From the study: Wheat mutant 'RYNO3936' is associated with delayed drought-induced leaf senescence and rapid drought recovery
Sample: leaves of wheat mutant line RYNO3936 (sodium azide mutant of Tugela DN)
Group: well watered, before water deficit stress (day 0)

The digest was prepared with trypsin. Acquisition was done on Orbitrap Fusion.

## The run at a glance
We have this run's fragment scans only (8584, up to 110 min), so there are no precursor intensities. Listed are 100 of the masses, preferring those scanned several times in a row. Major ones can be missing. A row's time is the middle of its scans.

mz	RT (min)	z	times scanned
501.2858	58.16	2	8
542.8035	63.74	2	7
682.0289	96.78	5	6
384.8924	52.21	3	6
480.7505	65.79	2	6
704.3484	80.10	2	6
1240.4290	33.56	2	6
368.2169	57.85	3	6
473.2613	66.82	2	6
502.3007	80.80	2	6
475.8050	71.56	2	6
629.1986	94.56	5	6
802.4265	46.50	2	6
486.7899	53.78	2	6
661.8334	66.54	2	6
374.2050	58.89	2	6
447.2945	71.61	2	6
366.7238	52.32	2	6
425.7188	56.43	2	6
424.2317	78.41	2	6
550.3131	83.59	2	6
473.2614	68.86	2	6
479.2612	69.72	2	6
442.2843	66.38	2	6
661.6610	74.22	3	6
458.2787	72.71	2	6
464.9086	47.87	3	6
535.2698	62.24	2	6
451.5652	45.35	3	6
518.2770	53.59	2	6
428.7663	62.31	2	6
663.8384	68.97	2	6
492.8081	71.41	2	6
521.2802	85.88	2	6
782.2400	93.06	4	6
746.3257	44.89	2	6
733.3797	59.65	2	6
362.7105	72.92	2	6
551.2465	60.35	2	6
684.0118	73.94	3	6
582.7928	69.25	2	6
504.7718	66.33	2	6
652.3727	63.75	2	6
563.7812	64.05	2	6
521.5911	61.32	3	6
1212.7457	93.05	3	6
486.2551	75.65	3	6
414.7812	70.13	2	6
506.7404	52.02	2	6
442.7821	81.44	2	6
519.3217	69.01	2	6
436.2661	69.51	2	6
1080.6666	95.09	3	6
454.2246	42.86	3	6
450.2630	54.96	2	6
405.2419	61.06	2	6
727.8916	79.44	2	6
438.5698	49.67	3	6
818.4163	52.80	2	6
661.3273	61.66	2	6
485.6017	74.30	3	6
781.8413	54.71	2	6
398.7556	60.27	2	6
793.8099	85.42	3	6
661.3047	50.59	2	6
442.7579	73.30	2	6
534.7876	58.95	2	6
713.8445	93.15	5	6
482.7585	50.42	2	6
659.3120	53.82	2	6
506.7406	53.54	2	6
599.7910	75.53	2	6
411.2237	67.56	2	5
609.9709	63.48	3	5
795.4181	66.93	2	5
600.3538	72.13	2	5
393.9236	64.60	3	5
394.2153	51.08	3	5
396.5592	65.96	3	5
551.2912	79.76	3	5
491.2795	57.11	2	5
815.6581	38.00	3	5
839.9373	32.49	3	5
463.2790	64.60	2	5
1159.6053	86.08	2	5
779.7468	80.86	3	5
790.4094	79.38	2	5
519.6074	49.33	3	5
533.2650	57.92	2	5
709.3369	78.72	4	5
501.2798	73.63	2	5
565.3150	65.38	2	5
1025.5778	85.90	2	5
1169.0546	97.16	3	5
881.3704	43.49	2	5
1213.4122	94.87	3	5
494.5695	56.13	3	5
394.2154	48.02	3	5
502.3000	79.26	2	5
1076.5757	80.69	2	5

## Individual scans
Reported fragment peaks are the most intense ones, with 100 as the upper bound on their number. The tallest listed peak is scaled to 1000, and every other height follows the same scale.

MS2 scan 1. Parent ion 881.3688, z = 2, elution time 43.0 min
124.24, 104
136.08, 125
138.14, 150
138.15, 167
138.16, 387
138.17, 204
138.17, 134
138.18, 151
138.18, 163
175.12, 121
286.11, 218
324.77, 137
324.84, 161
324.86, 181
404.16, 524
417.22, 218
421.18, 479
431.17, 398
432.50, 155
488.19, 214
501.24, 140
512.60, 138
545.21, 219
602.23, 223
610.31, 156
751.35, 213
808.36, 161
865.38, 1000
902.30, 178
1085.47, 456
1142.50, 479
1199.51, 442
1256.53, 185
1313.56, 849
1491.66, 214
Peak labels:
mz,ion
175.12,y1 +R
417.22,y4 +GGQ
751.35,y8
808.36,y9 +G
865.38,y10 +G
1085.47,y12 +GY
1142.50,y13 +G
1199.51,y14 +G
1256.53,y15 +G
1313.56,y16 +G
286.11,b5
431.17,b6-H2O
488.19,b7-H2O
545.21,b8-H2O
602.23,b9-H2O
136.08,imm. Y
Ranked matches:
- GGGGGYGGGGGYGGGGGYGGQR (prob. 99%)
Source protein: a variant or close relative of RRM domain-containing protein (LOC123119132, A0A3B6MJX3)

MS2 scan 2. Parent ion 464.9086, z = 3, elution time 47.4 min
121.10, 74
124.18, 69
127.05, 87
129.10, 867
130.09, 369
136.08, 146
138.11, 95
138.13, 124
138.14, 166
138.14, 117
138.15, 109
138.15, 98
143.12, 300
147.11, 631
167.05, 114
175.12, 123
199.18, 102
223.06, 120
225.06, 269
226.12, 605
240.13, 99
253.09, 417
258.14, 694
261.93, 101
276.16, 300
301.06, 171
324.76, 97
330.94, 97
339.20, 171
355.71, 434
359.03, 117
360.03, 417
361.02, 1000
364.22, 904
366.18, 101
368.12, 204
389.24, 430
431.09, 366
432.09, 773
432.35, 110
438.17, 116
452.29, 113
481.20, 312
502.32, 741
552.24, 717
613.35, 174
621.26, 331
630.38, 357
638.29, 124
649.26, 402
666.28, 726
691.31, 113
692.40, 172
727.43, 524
Peak labels:
mz,ion
147.11,y1 +K
276.16,y2 +E
389.24,y3 +I
502.32,y4 +I
630.38,y5 +Q
727.43,y6 +P
364.22,y6++
366.18,b3 +IDH
481.20,b4 +D
552.24,b5 +A
666.28,b6 +N
129.10,y1-H2O
130.09,y1-NH3
258.14,y2-H2O
613.35,y5-NH3
355.71,y6-NH3++
649.26,b6-NH3
638.29,a6
226.12,int PQ
253.09,int DH
339.20,int PQI
368.12,int DHD
438.17,int HDAN
452.29,int PQII
Ranked matches:
- IDHDANPQIIEK (prob. 99%)
Source protein: Thioredoxin domain-containing protein (CFC21_026491, A0A9R1EKR6)

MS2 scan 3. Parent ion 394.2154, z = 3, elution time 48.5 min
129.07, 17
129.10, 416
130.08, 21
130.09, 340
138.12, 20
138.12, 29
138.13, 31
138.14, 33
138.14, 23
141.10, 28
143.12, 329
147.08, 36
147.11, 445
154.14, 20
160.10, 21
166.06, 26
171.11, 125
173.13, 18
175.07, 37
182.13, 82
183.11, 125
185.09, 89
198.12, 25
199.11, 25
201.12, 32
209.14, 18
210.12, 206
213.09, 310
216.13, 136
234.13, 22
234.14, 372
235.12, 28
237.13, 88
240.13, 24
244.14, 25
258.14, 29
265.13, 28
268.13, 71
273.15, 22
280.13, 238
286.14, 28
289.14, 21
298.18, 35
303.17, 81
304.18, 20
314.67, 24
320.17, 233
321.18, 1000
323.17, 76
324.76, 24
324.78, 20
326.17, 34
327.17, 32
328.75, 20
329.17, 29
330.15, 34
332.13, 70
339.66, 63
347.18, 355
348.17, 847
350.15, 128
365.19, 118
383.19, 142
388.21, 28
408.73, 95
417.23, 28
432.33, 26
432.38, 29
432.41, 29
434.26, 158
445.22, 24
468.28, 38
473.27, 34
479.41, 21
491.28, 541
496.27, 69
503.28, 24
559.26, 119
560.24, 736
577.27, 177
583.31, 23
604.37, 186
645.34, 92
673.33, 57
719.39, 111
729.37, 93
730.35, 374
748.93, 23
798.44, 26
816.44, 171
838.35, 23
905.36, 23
Peak labels:
mz,ion
147.11,y1 +K
234.14,y2 +S
321.18,y3 +S
434.26,y4 +I
491.28,y5 +G
604.37,y6 +I
719.39,y7 +D
816.44,y8 +P
408.73,y8++
365.19,b3 +QVH
577.27,b5 +PD
289.14,b5++
129.10,y1-H2O
130.09,y1-NH3
216.13,y2-H2O
303.17,y3-H2O
473.27,y5-H2O
798.44,y8-H2O
210.12,b2-H2O
347.18,b3-H2O
348.17,b3-NH3
445.22,b4-NH3
559.26,b5-H2O
560.24,b5-NH3
280.13,b5-H2O++
673.33,b6-NH3
729.37,b7-H2O
730.35,b7-NH3
388.21,parent-H2O+++
143.12,int IG-CO
147.08,int SS-CO
171.11,int IG
173.13,int IS-CO
175.07,int SS
183.11,int IS-H2O
185.09,int PD-CO
201.12,int IS
209.14,int VH-CO
213.09,int PD
235.12,int HP
237.13,int VH
240.13,int GIS-H2O
258.14,int GIS
286.14,int DIG
326.17,int PDI
350.15,int HPD
383.19,int PDIG
496.27,int PDIGI
583.31,int PDIGIS
Ranked matches:
- QVHPDIGISSK (prob. 99%)
Source protein: Histone H2B.2 (P05621) (or a close relative)

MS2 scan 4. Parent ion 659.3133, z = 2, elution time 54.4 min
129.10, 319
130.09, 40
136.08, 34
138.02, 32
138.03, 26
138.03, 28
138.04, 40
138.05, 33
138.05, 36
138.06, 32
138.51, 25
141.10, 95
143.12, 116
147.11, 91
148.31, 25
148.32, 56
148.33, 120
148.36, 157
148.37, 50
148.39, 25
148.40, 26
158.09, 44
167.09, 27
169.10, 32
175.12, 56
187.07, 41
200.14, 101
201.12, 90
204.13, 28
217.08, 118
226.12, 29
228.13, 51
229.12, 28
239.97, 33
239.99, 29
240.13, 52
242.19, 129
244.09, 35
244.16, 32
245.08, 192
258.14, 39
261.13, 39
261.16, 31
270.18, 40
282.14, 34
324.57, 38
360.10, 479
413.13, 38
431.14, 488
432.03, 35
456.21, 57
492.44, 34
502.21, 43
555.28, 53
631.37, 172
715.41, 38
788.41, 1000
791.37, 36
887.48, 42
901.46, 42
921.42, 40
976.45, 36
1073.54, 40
Peak labels:
mz,ion
147.11,y1 +K
788.41,y8
887.48,y9 +V
1073.54,y11 +DA
245.08,b2 +DE
360.10,b3 +D
431.14,b4 +A
129.10,y1-H2O
130.09,y1-NH3
413.13,b4-H2O
217.08,a2
187.07,int DA
456.21,int PSGVD
555.28,int PSGVDV
Ranked matches:
- DEDAVPSGVDVSK (prob. 75%)
Source protein: Plastocyanin (CFC21_094933, A0A9R1LPD6), if the peptide is right

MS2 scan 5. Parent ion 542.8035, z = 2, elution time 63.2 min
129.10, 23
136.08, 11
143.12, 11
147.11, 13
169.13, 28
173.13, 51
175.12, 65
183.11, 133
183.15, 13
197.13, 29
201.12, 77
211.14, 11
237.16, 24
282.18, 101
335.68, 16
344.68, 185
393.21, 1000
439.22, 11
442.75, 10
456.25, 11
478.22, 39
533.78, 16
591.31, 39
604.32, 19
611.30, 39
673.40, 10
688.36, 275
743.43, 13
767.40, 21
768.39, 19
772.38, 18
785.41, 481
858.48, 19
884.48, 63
Peak labels:
mz,ion
175.12,y1 +R
478.22,y4 +TSD
591.31,y5 +L
688.36,y6 +P
344.68,y6++
785.41,y7 +P
393.21,y7++
884.48,y8 +V
442.75,y8++
201.12,b2 +VT
335.68,y6-H2O++
767.40,y7-H2O
768.39,y7-NH3
183.11,b2-H2O
282.18,b3-H2O
173.13,a2
169.13,int VP-CO
183.15,int PL-CO
197.13,int VP
211.14,int PL
611.30,int PPLTSD
Ranked matches:
- VTVPPLTSDR (prob. 99%)
Source protein: Ribosome-recycling factor, chloroplastic (CAMPLR22A2D_LOCUS1885, A0A9R1ERY6)

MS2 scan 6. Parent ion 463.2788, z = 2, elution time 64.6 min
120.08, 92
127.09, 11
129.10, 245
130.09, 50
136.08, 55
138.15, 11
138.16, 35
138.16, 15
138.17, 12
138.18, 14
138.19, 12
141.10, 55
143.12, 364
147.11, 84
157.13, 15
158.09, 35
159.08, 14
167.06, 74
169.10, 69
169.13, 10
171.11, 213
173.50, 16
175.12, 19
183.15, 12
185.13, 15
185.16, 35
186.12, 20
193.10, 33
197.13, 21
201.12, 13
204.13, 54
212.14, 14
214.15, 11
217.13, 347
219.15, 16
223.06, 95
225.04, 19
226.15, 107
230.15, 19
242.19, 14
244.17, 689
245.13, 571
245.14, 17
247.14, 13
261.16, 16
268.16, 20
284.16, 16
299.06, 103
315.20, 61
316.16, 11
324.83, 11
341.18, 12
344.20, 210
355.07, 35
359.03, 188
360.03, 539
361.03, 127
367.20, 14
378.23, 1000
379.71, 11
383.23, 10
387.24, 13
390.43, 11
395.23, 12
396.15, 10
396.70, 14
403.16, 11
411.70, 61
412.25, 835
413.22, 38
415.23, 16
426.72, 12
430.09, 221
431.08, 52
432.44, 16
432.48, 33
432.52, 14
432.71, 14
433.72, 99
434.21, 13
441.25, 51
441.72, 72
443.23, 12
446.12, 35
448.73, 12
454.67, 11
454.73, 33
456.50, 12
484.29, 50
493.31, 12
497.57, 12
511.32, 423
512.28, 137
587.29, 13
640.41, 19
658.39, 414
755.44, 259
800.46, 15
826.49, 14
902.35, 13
Peak labels:
mz,ion
147.11,y1 +K
244.17,y2 +P
315.20,y3 +A
412.25,y4 +P
511.32,y5 +V
658.39,y6 +F
755.44,y7 +P
378.23,y7++
826.49,y8 +A
171.11,b2 +VA
268.16,b3 +P
415.23,b4 +F
129.10,y1-H2O
130.09,y1-NH3
226.15,y2-H2O
395.23,y4-NH3
143.12,a2
387.24,a4
141.10,int AP-CO
169.10,int AP
169.13,int VP-CO
197.13,int VP
217.13,int PF-CO
219.15,int FV-CO
245.13,int PF
247.14,int FV
316.16,int APF
344.20,int PFV
441.25,int PFVP
512.28,int PFVPA
120.08,imm. F
Ranked matches:
- VAPFVPAPK (prob. 99%)
Source protein: Salt stress root protein RS1 (TRAES_3BF114000090CFD_c1, A0A077RZB4)

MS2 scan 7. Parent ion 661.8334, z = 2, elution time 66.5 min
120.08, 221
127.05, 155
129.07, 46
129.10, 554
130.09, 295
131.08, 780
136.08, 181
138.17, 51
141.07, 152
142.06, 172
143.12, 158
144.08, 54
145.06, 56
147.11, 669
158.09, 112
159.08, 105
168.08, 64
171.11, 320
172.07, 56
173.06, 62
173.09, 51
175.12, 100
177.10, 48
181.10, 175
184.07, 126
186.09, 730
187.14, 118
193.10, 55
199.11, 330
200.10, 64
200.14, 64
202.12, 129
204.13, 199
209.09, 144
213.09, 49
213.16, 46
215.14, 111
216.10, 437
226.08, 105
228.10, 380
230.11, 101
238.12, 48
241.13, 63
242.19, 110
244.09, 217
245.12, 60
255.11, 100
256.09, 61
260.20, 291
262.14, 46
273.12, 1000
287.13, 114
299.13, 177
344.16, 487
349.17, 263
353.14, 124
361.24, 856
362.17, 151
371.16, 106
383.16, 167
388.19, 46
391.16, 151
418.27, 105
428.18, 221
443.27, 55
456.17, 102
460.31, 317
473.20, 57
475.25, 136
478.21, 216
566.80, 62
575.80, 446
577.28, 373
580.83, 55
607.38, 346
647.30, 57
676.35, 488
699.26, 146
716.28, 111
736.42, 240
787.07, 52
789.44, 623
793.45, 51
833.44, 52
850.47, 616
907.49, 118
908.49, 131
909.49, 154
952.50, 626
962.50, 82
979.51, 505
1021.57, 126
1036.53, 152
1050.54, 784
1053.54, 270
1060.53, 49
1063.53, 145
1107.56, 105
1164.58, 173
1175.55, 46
Peak labels:
mz,ion
147.11,y1 +K
260.20,y2 +I
361.24,y3 +T
460.31,y4 +V
607.38,y5 +F
736.42,y6 +E
850.47,y7 +N
979.51,y8 +E
1050.54,y9 +A
1164.58,y10 +N
159.08,b1 +[+57.0215]-T
273.12,b2 +N
344.16,b3 +A
473.20,b4 +E
716.28,b6 +NE
129.10,y1-H2O
130.09,y1-NH3
242.19,y2-H2O
833.44,y7-NH3
255.11,b2-H2O
256.09,b2-NH3
456.17,b4-NH3
699.26,b6-NH3
131.08,a1
245.12,a2
158.09,int NA-CO
186.09,int NA
187.14,int TI-CO
215.14,int TI
216.10,int EN-CO
226.08,int EN-H2O
244.09,int EN
391.16,int NEF
120.08,imm. F
Ranked matches:
- [+57.0215]-TNAENEFVTIK (prob. 85%)
Source protein: Keratin, type II cytoskeletal 1 (KRT1, P04264, Homo sapiens) (or a close relative), a common contaminant

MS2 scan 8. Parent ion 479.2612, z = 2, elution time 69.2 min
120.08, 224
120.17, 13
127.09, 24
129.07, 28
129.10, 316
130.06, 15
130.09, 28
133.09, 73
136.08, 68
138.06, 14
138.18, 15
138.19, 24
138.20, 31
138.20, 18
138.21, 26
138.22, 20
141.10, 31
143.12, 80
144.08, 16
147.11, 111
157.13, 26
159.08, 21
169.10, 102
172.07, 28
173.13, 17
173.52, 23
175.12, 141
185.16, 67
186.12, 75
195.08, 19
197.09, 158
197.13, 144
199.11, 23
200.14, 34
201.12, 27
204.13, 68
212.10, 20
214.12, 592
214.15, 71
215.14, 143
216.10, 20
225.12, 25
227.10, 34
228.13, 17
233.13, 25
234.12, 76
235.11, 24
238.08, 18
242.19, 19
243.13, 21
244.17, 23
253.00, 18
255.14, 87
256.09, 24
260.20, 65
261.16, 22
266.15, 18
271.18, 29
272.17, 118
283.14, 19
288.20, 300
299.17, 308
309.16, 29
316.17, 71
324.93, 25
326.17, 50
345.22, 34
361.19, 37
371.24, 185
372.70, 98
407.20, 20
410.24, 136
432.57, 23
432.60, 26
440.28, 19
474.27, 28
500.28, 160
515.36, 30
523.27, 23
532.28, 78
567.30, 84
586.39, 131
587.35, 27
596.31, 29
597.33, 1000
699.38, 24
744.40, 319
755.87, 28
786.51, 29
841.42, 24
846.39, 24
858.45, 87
Peak labels:
mz,ion
175.12,y1 +R
272.17,y2 +P
371.24,y3 +V
500.28,y4 +E
597.33,y5 +P
299.17,y5++
744.40,y6 +F
372.70,y6++
858.45,y7 +N
214.12,b2 +VN
361.19,b3 +F
255.14,y2-NH3
841.42,y7-NH3
197.09,b2-NH3
186.12,a2
197.13,int VP
199.11,int PE-CO
227.10,int PE
326.17,int PEV
120.08,imm. F
Ranked matches:
- VNFPEVPR (prob. 99%)
Source protein: RRM domain-containing protein (CFC21_016842, A0A9R1DZL7)

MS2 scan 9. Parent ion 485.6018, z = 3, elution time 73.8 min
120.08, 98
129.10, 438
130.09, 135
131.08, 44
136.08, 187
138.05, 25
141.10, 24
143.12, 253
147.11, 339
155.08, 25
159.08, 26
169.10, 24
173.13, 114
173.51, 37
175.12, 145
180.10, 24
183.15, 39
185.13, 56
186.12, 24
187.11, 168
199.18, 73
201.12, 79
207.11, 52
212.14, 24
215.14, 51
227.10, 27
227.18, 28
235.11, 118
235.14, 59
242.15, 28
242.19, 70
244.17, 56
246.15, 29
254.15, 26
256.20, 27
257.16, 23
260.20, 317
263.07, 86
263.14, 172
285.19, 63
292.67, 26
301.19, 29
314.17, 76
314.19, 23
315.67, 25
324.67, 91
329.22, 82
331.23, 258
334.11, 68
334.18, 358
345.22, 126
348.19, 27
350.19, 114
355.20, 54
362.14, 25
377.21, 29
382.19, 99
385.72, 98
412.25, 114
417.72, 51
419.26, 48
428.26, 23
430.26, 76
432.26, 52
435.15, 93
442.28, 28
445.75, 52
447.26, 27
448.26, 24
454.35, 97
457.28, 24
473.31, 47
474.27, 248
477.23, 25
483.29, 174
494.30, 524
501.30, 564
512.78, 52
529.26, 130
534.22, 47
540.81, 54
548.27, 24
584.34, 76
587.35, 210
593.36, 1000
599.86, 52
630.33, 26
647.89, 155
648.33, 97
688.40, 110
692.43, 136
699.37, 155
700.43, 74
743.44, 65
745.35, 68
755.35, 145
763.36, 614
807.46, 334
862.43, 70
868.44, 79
Peak labels:
mz,ion
147.11,y1 +K
260.20,y2 +L
331.23,y3 +A
494.30,y4 +Y
593.36,y5 +V
692.43,y6 +V
807.46,y7 +D
329.22,b3 +KTV
430.26,b4 +T
501.30,b5 +A
648.33,b6 +M[+15.9949]
324.67,b6++
763.36,b7 +D
382.19,b7++
862.43,b8 +V
129.10,y1-H2O
130.09,y1-NH3
242.19,y2-H2O
212.14,b2-H2O
412.25,b4-H2O
483.29,b5-H2O
242.15,b5-H2O++
584.34,b6-CH4SO
630.33,b6-H2O
315.67,b6-H2O++
699.37,b7-CH4SO
745.35,b7-H2O
473.31,a5
173.13,int TV-CO
185.13,int AL
201.12,int TV
207.11,int YA-CO
235.11,int YA
235.14,int VY-CO
263.07,int M[+15.9949]D
263.14,int VY
314.17,int DVV
334.11,int AM[+15.9949]D
334.18,int VYA
348.19,int YAL
362.14,int M[+15.9949]DV
435.15,int TAM[+15.9949]D
447.26,int VYAL
477.23,int DVVY
136.08,imm. Y
Ranked matches:
- KTVTAM[+15.9949]DVVYALK (prob. 99%)
Source protein: Histone H4 variant TH011 (P62785)

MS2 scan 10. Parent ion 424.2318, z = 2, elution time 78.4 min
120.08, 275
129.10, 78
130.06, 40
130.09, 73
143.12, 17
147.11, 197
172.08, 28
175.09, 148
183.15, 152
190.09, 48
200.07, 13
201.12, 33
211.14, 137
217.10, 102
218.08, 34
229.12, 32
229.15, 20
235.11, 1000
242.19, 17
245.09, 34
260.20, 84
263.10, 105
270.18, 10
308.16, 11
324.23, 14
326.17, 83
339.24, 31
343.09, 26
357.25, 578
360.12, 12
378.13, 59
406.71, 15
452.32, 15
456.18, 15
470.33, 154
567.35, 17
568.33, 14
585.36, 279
Peak labels:
mz,ion
147.11,y1 +K
260.20,y2 +L
357.25,y3 +P
470.33,y4 +L
585.36,y5 +D
263.10,b2 +DF
378.13,b3 +D
129.10,y1-H2O
130.09,y1-NH3
242.19,y2-H2O
339.24,y3-H2O
452.32,y4-H2O
567.35,y5-H2O
568.33,y5-NH3
245.09,b2-H2O
360.12,b3-H2O
235.11,a2
183.15,int LP-CO
201.12,int DL-CO
211.14,int LP
229.12,int DL
324.23,int LPL
326.17,int DLP
120.08,imm. F
Ranked matches:
- DFDLPLK (prob. 99%)
Source protein: Oxygen-evolving enhancer protein 3, chloroplastic (CAMPLR22A2D_LOCUS2058, A0A9R1JFA6)

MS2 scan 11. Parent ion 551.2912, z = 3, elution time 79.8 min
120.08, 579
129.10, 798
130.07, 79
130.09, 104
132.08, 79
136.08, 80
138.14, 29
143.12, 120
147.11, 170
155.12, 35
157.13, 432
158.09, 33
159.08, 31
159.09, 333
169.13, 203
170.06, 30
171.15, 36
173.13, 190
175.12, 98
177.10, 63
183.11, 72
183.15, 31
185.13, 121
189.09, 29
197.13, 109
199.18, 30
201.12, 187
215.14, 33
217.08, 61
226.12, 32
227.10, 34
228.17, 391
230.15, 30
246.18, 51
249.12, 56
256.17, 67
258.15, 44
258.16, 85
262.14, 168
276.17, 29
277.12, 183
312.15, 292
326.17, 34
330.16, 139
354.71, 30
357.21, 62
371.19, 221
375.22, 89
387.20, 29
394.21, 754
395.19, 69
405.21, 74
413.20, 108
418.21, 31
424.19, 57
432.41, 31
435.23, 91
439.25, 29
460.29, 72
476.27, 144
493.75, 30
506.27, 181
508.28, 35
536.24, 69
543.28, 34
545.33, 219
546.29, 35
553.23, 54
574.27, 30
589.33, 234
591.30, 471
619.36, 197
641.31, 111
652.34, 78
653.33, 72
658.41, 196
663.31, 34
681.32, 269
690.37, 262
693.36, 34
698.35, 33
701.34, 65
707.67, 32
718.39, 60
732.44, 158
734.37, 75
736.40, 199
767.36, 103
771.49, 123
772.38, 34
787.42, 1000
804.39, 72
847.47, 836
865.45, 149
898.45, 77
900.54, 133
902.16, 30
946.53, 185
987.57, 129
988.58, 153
Peak labels:
mz,ion
147.11,y1 +K
262.14,y2 +D
375.22,y3 +I
476.27,y4 +T
591.30,y5 +D
690.37,y6 +V
787.42,y7 +P
394.21,y7++
734.37,y12++
185.13,b2 +AI
460.29,b4 +KF
589.33,b5 +E
736.40,b6 +F
865.45,b7 +E
129.10,y1-H2O
130.09,y1-NH3
357.21,y3-H2O
574.27,y5-NH3
898.45,y8-H2O
718.39,b6-H2O
157.13,a2
312.15,int PVD
326.17,int EPV
330.16,int DTI
387.20,int KFE-H2O
405.21,int KFE
413.20,int PVDT
424.19,int FEF
553.23,int FEFE
641.31,int PVDTID
120.08,imm. F
Ranked matches:
- AIKFEFEPVDTIDK (prob. 99%)
Source protein: Ribulose bisphosphate carboxylase large chain (rbcL, P11383)

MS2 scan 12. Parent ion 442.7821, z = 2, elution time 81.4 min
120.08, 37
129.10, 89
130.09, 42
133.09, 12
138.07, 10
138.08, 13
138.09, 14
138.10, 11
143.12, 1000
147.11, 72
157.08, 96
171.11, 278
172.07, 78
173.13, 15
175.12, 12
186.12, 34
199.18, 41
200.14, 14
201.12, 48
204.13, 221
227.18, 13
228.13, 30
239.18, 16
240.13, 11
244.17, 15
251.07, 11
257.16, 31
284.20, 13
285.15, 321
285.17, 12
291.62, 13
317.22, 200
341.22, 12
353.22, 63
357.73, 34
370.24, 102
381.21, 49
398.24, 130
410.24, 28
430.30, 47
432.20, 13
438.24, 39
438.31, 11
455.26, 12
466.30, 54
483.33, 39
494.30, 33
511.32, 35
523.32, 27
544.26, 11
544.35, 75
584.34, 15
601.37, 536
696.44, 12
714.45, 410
Peak labels:
mz,ion
147.11,y1 +K
204.13,y2 +G
317.22,y3 +L
430.30,y4 +L
544.35,y5 +N
601.37,y6 +G
714.45,y7 +L
357.73,y7++
171.11,b2 +GL
284.20,b3 +L
341.22,b4 +G
455.26,b5 +N
129.10,y1-H2O
130.09,y1-NH3
186.12,y2-H2O
584.34,y6-NH3
438.24,b5-NH3
143.12,a2
172.07,int GN
199.18,int LL-CO
200.14,int NL-CO
227.18,int LL
228.13,int NL
285.15,int LGN
398.24,int LLGN
Ranked matches:
- GLLGNLLGK (prob. 99%)
Source protein: Dehydrin COR410 (COR410, P46524)

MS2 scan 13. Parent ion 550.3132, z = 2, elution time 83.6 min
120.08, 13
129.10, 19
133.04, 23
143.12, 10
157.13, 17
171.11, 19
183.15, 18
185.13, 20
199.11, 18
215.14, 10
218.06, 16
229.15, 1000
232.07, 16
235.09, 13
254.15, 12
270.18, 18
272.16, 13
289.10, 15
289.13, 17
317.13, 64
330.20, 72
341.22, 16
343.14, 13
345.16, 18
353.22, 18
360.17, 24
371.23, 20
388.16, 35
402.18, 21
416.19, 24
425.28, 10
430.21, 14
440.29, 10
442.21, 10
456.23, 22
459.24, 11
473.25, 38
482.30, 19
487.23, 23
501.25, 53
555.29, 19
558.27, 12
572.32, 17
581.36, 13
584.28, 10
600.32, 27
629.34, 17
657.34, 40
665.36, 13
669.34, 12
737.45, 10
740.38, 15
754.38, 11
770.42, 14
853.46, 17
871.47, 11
Peak labels:
mz,ion
229.15,y2 +PL
330.20,y3 +T
185.13,b2 +LA
345.16,b3 +C[+57.0215]
402.18,b4 +G
501.25,b5 +V
600.32,b6 +V
657.34,b7 +G
770.42,b8 +L
871.47,b9 +T
425.28,y4-H2O
482.30,y5-H2O
581.36,y6-H2O
737.45,y8-H2O
853.46,b9-H2O
157.13,a2
473.25,a5
572.32,a6
629.34,a7
143.12,int GL-CO
171.11,int GL
199.11,int TP
215.14,int LT
218.06,int C[+57.0215]G
232.07,int AC[+57.0215]
254.15,int GLT-H2O
270.18,int VGL
272.16,int GLT
289.10,int AC[+57.0215]G
317.13,int C[+57.0215]GV
371.23,int VGLT
388.16,int AC[+57.0215]GV
416.19,int C[+57.0215]GVV
133.04,imm. C(cam)
Ranked matches:
- LAC[+57.0215]GVVGLTPL (prob. 99%)
Source protein: Superoxide dismutase [Cu-Zn] (SOD1.1, A0A9R1DB05)

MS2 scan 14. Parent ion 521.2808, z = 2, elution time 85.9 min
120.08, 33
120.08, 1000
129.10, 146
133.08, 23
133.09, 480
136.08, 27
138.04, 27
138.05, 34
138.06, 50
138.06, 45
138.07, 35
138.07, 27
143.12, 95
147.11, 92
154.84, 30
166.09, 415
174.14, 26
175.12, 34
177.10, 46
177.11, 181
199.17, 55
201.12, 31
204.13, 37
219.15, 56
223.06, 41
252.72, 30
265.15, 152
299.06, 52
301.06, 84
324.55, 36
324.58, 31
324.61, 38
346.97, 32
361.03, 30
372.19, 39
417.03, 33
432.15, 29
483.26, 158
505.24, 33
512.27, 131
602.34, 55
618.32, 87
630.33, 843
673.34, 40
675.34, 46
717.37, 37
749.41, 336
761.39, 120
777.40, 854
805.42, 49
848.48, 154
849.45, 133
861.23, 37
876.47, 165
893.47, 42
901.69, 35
Peak labels:
mz,ion
166.09,y1 +F
265.15,y2 +V
483.26,b5
630.33,b6 +F
777.40,b7 +F
876.47,b8 +V
602.34,a6
749.41,a7
848.48,a8
512.27,parent-H2O++
120.08,imm. F
Ranked matches:
- RAPSAFFVF (prob. 90%)
- RAPASFFVF (prob. 5%)
The order of two neighbouring residues is in doubt.
Source protein: HMG1/2-like protein (P40621)

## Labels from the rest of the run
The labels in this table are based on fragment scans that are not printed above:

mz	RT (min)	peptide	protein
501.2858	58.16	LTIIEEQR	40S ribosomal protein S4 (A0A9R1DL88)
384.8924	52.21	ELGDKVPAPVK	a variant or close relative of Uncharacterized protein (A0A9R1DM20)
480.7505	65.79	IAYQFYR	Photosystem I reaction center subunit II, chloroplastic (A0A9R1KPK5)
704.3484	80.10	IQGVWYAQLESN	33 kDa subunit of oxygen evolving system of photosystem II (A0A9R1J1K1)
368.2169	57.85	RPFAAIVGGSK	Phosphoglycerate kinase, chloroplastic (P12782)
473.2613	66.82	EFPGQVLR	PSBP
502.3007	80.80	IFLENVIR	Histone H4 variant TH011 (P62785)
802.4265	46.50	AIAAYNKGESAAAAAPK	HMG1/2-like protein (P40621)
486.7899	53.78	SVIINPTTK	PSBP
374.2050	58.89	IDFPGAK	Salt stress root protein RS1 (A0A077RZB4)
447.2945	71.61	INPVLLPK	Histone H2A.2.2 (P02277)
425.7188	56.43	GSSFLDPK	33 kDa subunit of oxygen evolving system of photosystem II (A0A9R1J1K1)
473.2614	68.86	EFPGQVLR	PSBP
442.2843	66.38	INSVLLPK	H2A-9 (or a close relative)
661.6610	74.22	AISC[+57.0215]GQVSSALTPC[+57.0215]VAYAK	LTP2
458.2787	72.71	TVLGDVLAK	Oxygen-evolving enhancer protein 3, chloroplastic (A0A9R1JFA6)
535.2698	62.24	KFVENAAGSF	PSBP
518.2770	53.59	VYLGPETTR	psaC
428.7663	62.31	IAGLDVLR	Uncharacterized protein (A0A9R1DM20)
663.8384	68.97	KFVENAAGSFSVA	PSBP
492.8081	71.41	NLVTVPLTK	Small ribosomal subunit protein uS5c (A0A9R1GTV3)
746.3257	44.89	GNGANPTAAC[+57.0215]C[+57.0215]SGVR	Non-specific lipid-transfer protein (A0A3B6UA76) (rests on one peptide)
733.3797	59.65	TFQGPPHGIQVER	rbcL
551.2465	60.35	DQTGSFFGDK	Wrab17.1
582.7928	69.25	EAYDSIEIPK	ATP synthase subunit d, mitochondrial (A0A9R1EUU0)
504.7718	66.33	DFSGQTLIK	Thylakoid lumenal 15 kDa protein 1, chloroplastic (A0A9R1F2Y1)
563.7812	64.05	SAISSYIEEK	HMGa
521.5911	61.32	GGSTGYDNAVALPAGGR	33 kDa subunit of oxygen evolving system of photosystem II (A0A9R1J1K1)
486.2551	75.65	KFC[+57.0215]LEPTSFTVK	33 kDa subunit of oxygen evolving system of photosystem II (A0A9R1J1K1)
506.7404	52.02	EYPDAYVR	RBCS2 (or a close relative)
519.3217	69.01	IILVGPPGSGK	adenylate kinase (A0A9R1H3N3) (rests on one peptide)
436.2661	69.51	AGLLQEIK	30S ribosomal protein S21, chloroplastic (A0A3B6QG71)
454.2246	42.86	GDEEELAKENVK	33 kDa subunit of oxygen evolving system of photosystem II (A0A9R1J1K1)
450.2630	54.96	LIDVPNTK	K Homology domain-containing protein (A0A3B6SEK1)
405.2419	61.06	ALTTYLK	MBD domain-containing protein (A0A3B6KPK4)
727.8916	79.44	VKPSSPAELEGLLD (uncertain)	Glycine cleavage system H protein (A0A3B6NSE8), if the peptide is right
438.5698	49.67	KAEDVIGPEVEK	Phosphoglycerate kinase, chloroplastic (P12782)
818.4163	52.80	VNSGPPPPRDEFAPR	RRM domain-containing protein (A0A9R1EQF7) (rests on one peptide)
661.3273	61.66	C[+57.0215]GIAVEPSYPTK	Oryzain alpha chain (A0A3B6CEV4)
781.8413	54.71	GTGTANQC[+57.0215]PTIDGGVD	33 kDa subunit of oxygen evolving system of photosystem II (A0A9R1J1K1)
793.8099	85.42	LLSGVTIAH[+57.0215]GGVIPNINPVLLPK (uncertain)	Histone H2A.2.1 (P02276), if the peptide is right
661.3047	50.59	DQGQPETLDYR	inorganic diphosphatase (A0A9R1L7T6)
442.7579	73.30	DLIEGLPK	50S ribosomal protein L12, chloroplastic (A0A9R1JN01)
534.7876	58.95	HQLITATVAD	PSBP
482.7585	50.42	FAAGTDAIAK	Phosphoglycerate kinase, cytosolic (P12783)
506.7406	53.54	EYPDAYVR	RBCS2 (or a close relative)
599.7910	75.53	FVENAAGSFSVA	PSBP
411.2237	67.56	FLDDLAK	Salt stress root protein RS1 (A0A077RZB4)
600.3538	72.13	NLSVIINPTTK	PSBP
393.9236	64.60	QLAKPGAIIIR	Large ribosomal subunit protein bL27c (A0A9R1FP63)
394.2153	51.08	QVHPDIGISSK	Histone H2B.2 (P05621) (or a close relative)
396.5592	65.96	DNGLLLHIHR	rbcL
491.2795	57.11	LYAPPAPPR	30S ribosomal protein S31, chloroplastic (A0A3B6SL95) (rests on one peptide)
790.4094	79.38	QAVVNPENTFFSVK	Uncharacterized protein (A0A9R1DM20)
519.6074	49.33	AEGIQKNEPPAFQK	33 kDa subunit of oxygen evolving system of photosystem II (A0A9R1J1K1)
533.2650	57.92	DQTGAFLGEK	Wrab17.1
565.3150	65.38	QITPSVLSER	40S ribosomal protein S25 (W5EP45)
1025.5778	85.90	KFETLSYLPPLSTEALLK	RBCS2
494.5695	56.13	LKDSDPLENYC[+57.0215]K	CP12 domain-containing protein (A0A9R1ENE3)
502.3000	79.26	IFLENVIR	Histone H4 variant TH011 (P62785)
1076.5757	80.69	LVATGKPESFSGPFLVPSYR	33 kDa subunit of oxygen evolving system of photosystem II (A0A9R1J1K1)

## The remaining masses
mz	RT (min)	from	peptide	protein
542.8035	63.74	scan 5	VTVPPLTSDR	Ribosome-recycling factor, chloroplastic (A0A9R1ERY6)
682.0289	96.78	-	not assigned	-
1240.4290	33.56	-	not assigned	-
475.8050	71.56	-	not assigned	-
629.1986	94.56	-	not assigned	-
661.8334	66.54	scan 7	[+57.0215]-TNAENEFVTIK	KRT1 of Homo sapiens (or a close relative), a contaminant
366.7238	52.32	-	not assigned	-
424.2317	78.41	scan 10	DFDLPLK	Oxygen-evolving enhancer protein 3, chloroplastic (A0A9R1JFA6)
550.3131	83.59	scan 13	LAC[+57.0215]GVVGLTPL	SOD1.1
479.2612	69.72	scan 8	VNFPEVPR	RRM domain-containing protein (A0A9R1DZL7)
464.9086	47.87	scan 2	IDHDANPQIIEK	Thioredoxin domain-containing protein (A0A9R1EKR6)
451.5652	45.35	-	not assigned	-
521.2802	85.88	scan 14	RAPSAFFVF	HMG1/2-like protein (P40621)
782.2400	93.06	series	probably a PEG-type polymer or detergent, one of a series with steps of C2H4O	-
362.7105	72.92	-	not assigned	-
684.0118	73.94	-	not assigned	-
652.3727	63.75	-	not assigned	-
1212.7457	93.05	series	probably a PEG-type polymer or detergent, one of a series with steps of C2H4O	-
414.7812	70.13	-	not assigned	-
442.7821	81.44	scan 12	GLLGNLLGK	COR410
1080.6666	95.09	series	probably a PEG-type polymer or detergent, one of a series with steps of C2H4O	-
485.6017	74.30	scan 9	KTVTAM[+15.9949]DVVYALK	Histone H4 variant TH011 (P62785)
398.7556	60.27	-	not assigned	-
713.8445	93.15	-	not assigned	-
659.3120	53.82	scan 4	DEDAVPSGVDVSK (uncertain)	Plastocyanin (A0A9R1LPD6), if the peptide is right
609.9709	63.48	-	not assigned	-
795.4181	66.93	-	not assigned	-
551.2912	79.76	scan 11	AIKFEFEPVDTIDK	rbcL
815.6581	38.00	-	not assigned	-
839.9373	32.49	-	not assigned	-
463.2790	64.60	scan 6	VAPFVPAPK	Salt stress root protein RS1 (A0A077RZB4)
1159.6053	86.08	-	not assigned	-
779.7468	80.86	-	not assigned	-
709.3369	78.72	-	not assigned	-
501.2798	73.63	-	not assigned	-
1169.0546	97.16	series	probably a PEG-type polymer or detergent, one of a series with steps of C2H4O	-
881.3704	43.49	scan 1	GGGGGYGGGGGYGGGGGYGGQR	a variant or close relative of RRM domain-containing protein (A0A3B6MJX3)
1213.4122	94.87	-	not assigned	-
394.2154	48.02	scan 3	QVHPDIGISSK	Histone H2B.2 (P05621) (or a close relative)

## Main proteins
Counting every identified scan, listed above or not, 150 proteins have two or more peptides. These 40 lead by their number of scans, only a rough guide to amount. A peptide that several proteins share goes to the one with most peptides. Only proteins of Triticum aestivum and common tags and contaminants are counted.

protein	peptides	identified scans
33 kDa subunit of oxygen evolving system of photosystem II (CAMPLR22A2D_LOCUS2439, A0A9R1J1K1)	31	218
Oxygen-evolving enhancer protein 2, chloroplastic (PSBP, Q00434)	26	162
Histone H2A.2.2 (P02277)	17	75
50S ribosomal protein L12, chloroplastic (CFC21_035676, A0A9R1JN01)	10	68
Oxygen-evolving enhancer protein 3, chloroplastic (CAMPLR22A2D_LOCUS2058, A0A9R1JFA6)	11	65
Phosphoglycerate kinase, chloroplastic (P12782)	16	64
Ribulose bisphosphate carboxylase/oxygenase activase, chloroplastic (CFC21_052578, A0A9R1G912)	15	64
Salt stress root protein RS1 (TRAES_3BF114000090CFD_c1, A0A077RZB4)	14	61
Histone H4 variant TH011 (P62785)	7	57
Cold induced 16 (WCI16, A0A9R1FWH6)	7	56
Ribulose bisphosphate carboxylase large chain (rbcL, P11383)	11	55
ATP synthase delta chain, chloroplastic (LOC123145464, A0A3B6QKZ9)	12	48
Uncharacterized protein (CFC21_011033, A0A9R1DM20)	14	43
Histone H2B.2 (P05621)	7	41
Ribulose bisphosphate carboxylase small subunit, chloroplastic 2 (RBCS2, P26667)	7	37
Histone H2A.1 (H2A-9, P02275) (or a close relative)	8	36
20 kDa chaperonin, chloroplastic (A0A3B6KG21)	7	35
CP12 domain-containing protein (CAMPLR22A2D_LOCUS301, A0A9R1ENE3)	6	35
RRM domain-containing protein (LOC123113146, A0A3B6LSH6)	4	34
20 kDa chaperonin, chloroplastic (LOC123157211, A0A1D6D1N1)	9	31
Superoxide dismutase [Cu-Zn] (CAMPLR22A2D_LOCUS1074, A0A9R1JE65)	3	30
Superoxide dismutase [Cu-Zn] (SOD1.1, A0A9R1DB05)	7	29
Glycine cleavage system H protein (LOC543355, A0A3B6NSE8)	9	28
inorganic diphosphatase (CFC21_084689, A0A9R1L7T6)	10	27
RRM domain-containing protein (CFC21_109206, A0A9R1MK49)	6	26
Glyceraldehyde-3-phosphate dehydrogenase (LOC123098850, A0A3B6JMT4)	10	24
MBD domain-containing protein (LOC123104890, A0A3B6KPK4)	9	24
Peroxiredoxin Q, chloroplastic (PRX1, Q5S1S6)	7	24
30S ribosomal protein S21, chloroplastic (LOC123144299, A0A3B6QG71)	2	24
Elongation factor 1-alpha (TEF1, Q03033)	5	23
Keratin, type II cytoskeletal 1 (KRT1, P04264, Homo sapiens), a common contaminant	5	23
Maintenance of Photosystem II under High light 2 C-terminal domain-containing protein (CFC21_099219, A0A9R1LYL0)	7	22
ATP synthase subunit beta, chloroplastic (atpB, P20858)	8	21
Uncharacterized protein (LOC123114022, A0A3B6LWV1)	7	21
Large ribosomal subunit protein uL3c (CFC21_087215, A0A9R1LA86)	6	21
Cytochrome c oxidase subunit (CAMPLR22A2D_LOCUS1524, A0A9R1EQM3)	6	20
Calmodulin (P04464)	7	19
Thaumatin-like protein (CFC21_069600, A0A9R1HDJ2)	5	19
Uncharacterized protein (LOC100125679, A0A3B6CBN7)	4	19
STI1/HOP DP domain-containing protein (CFC21_054054, A0A9R1GCR5)	6	18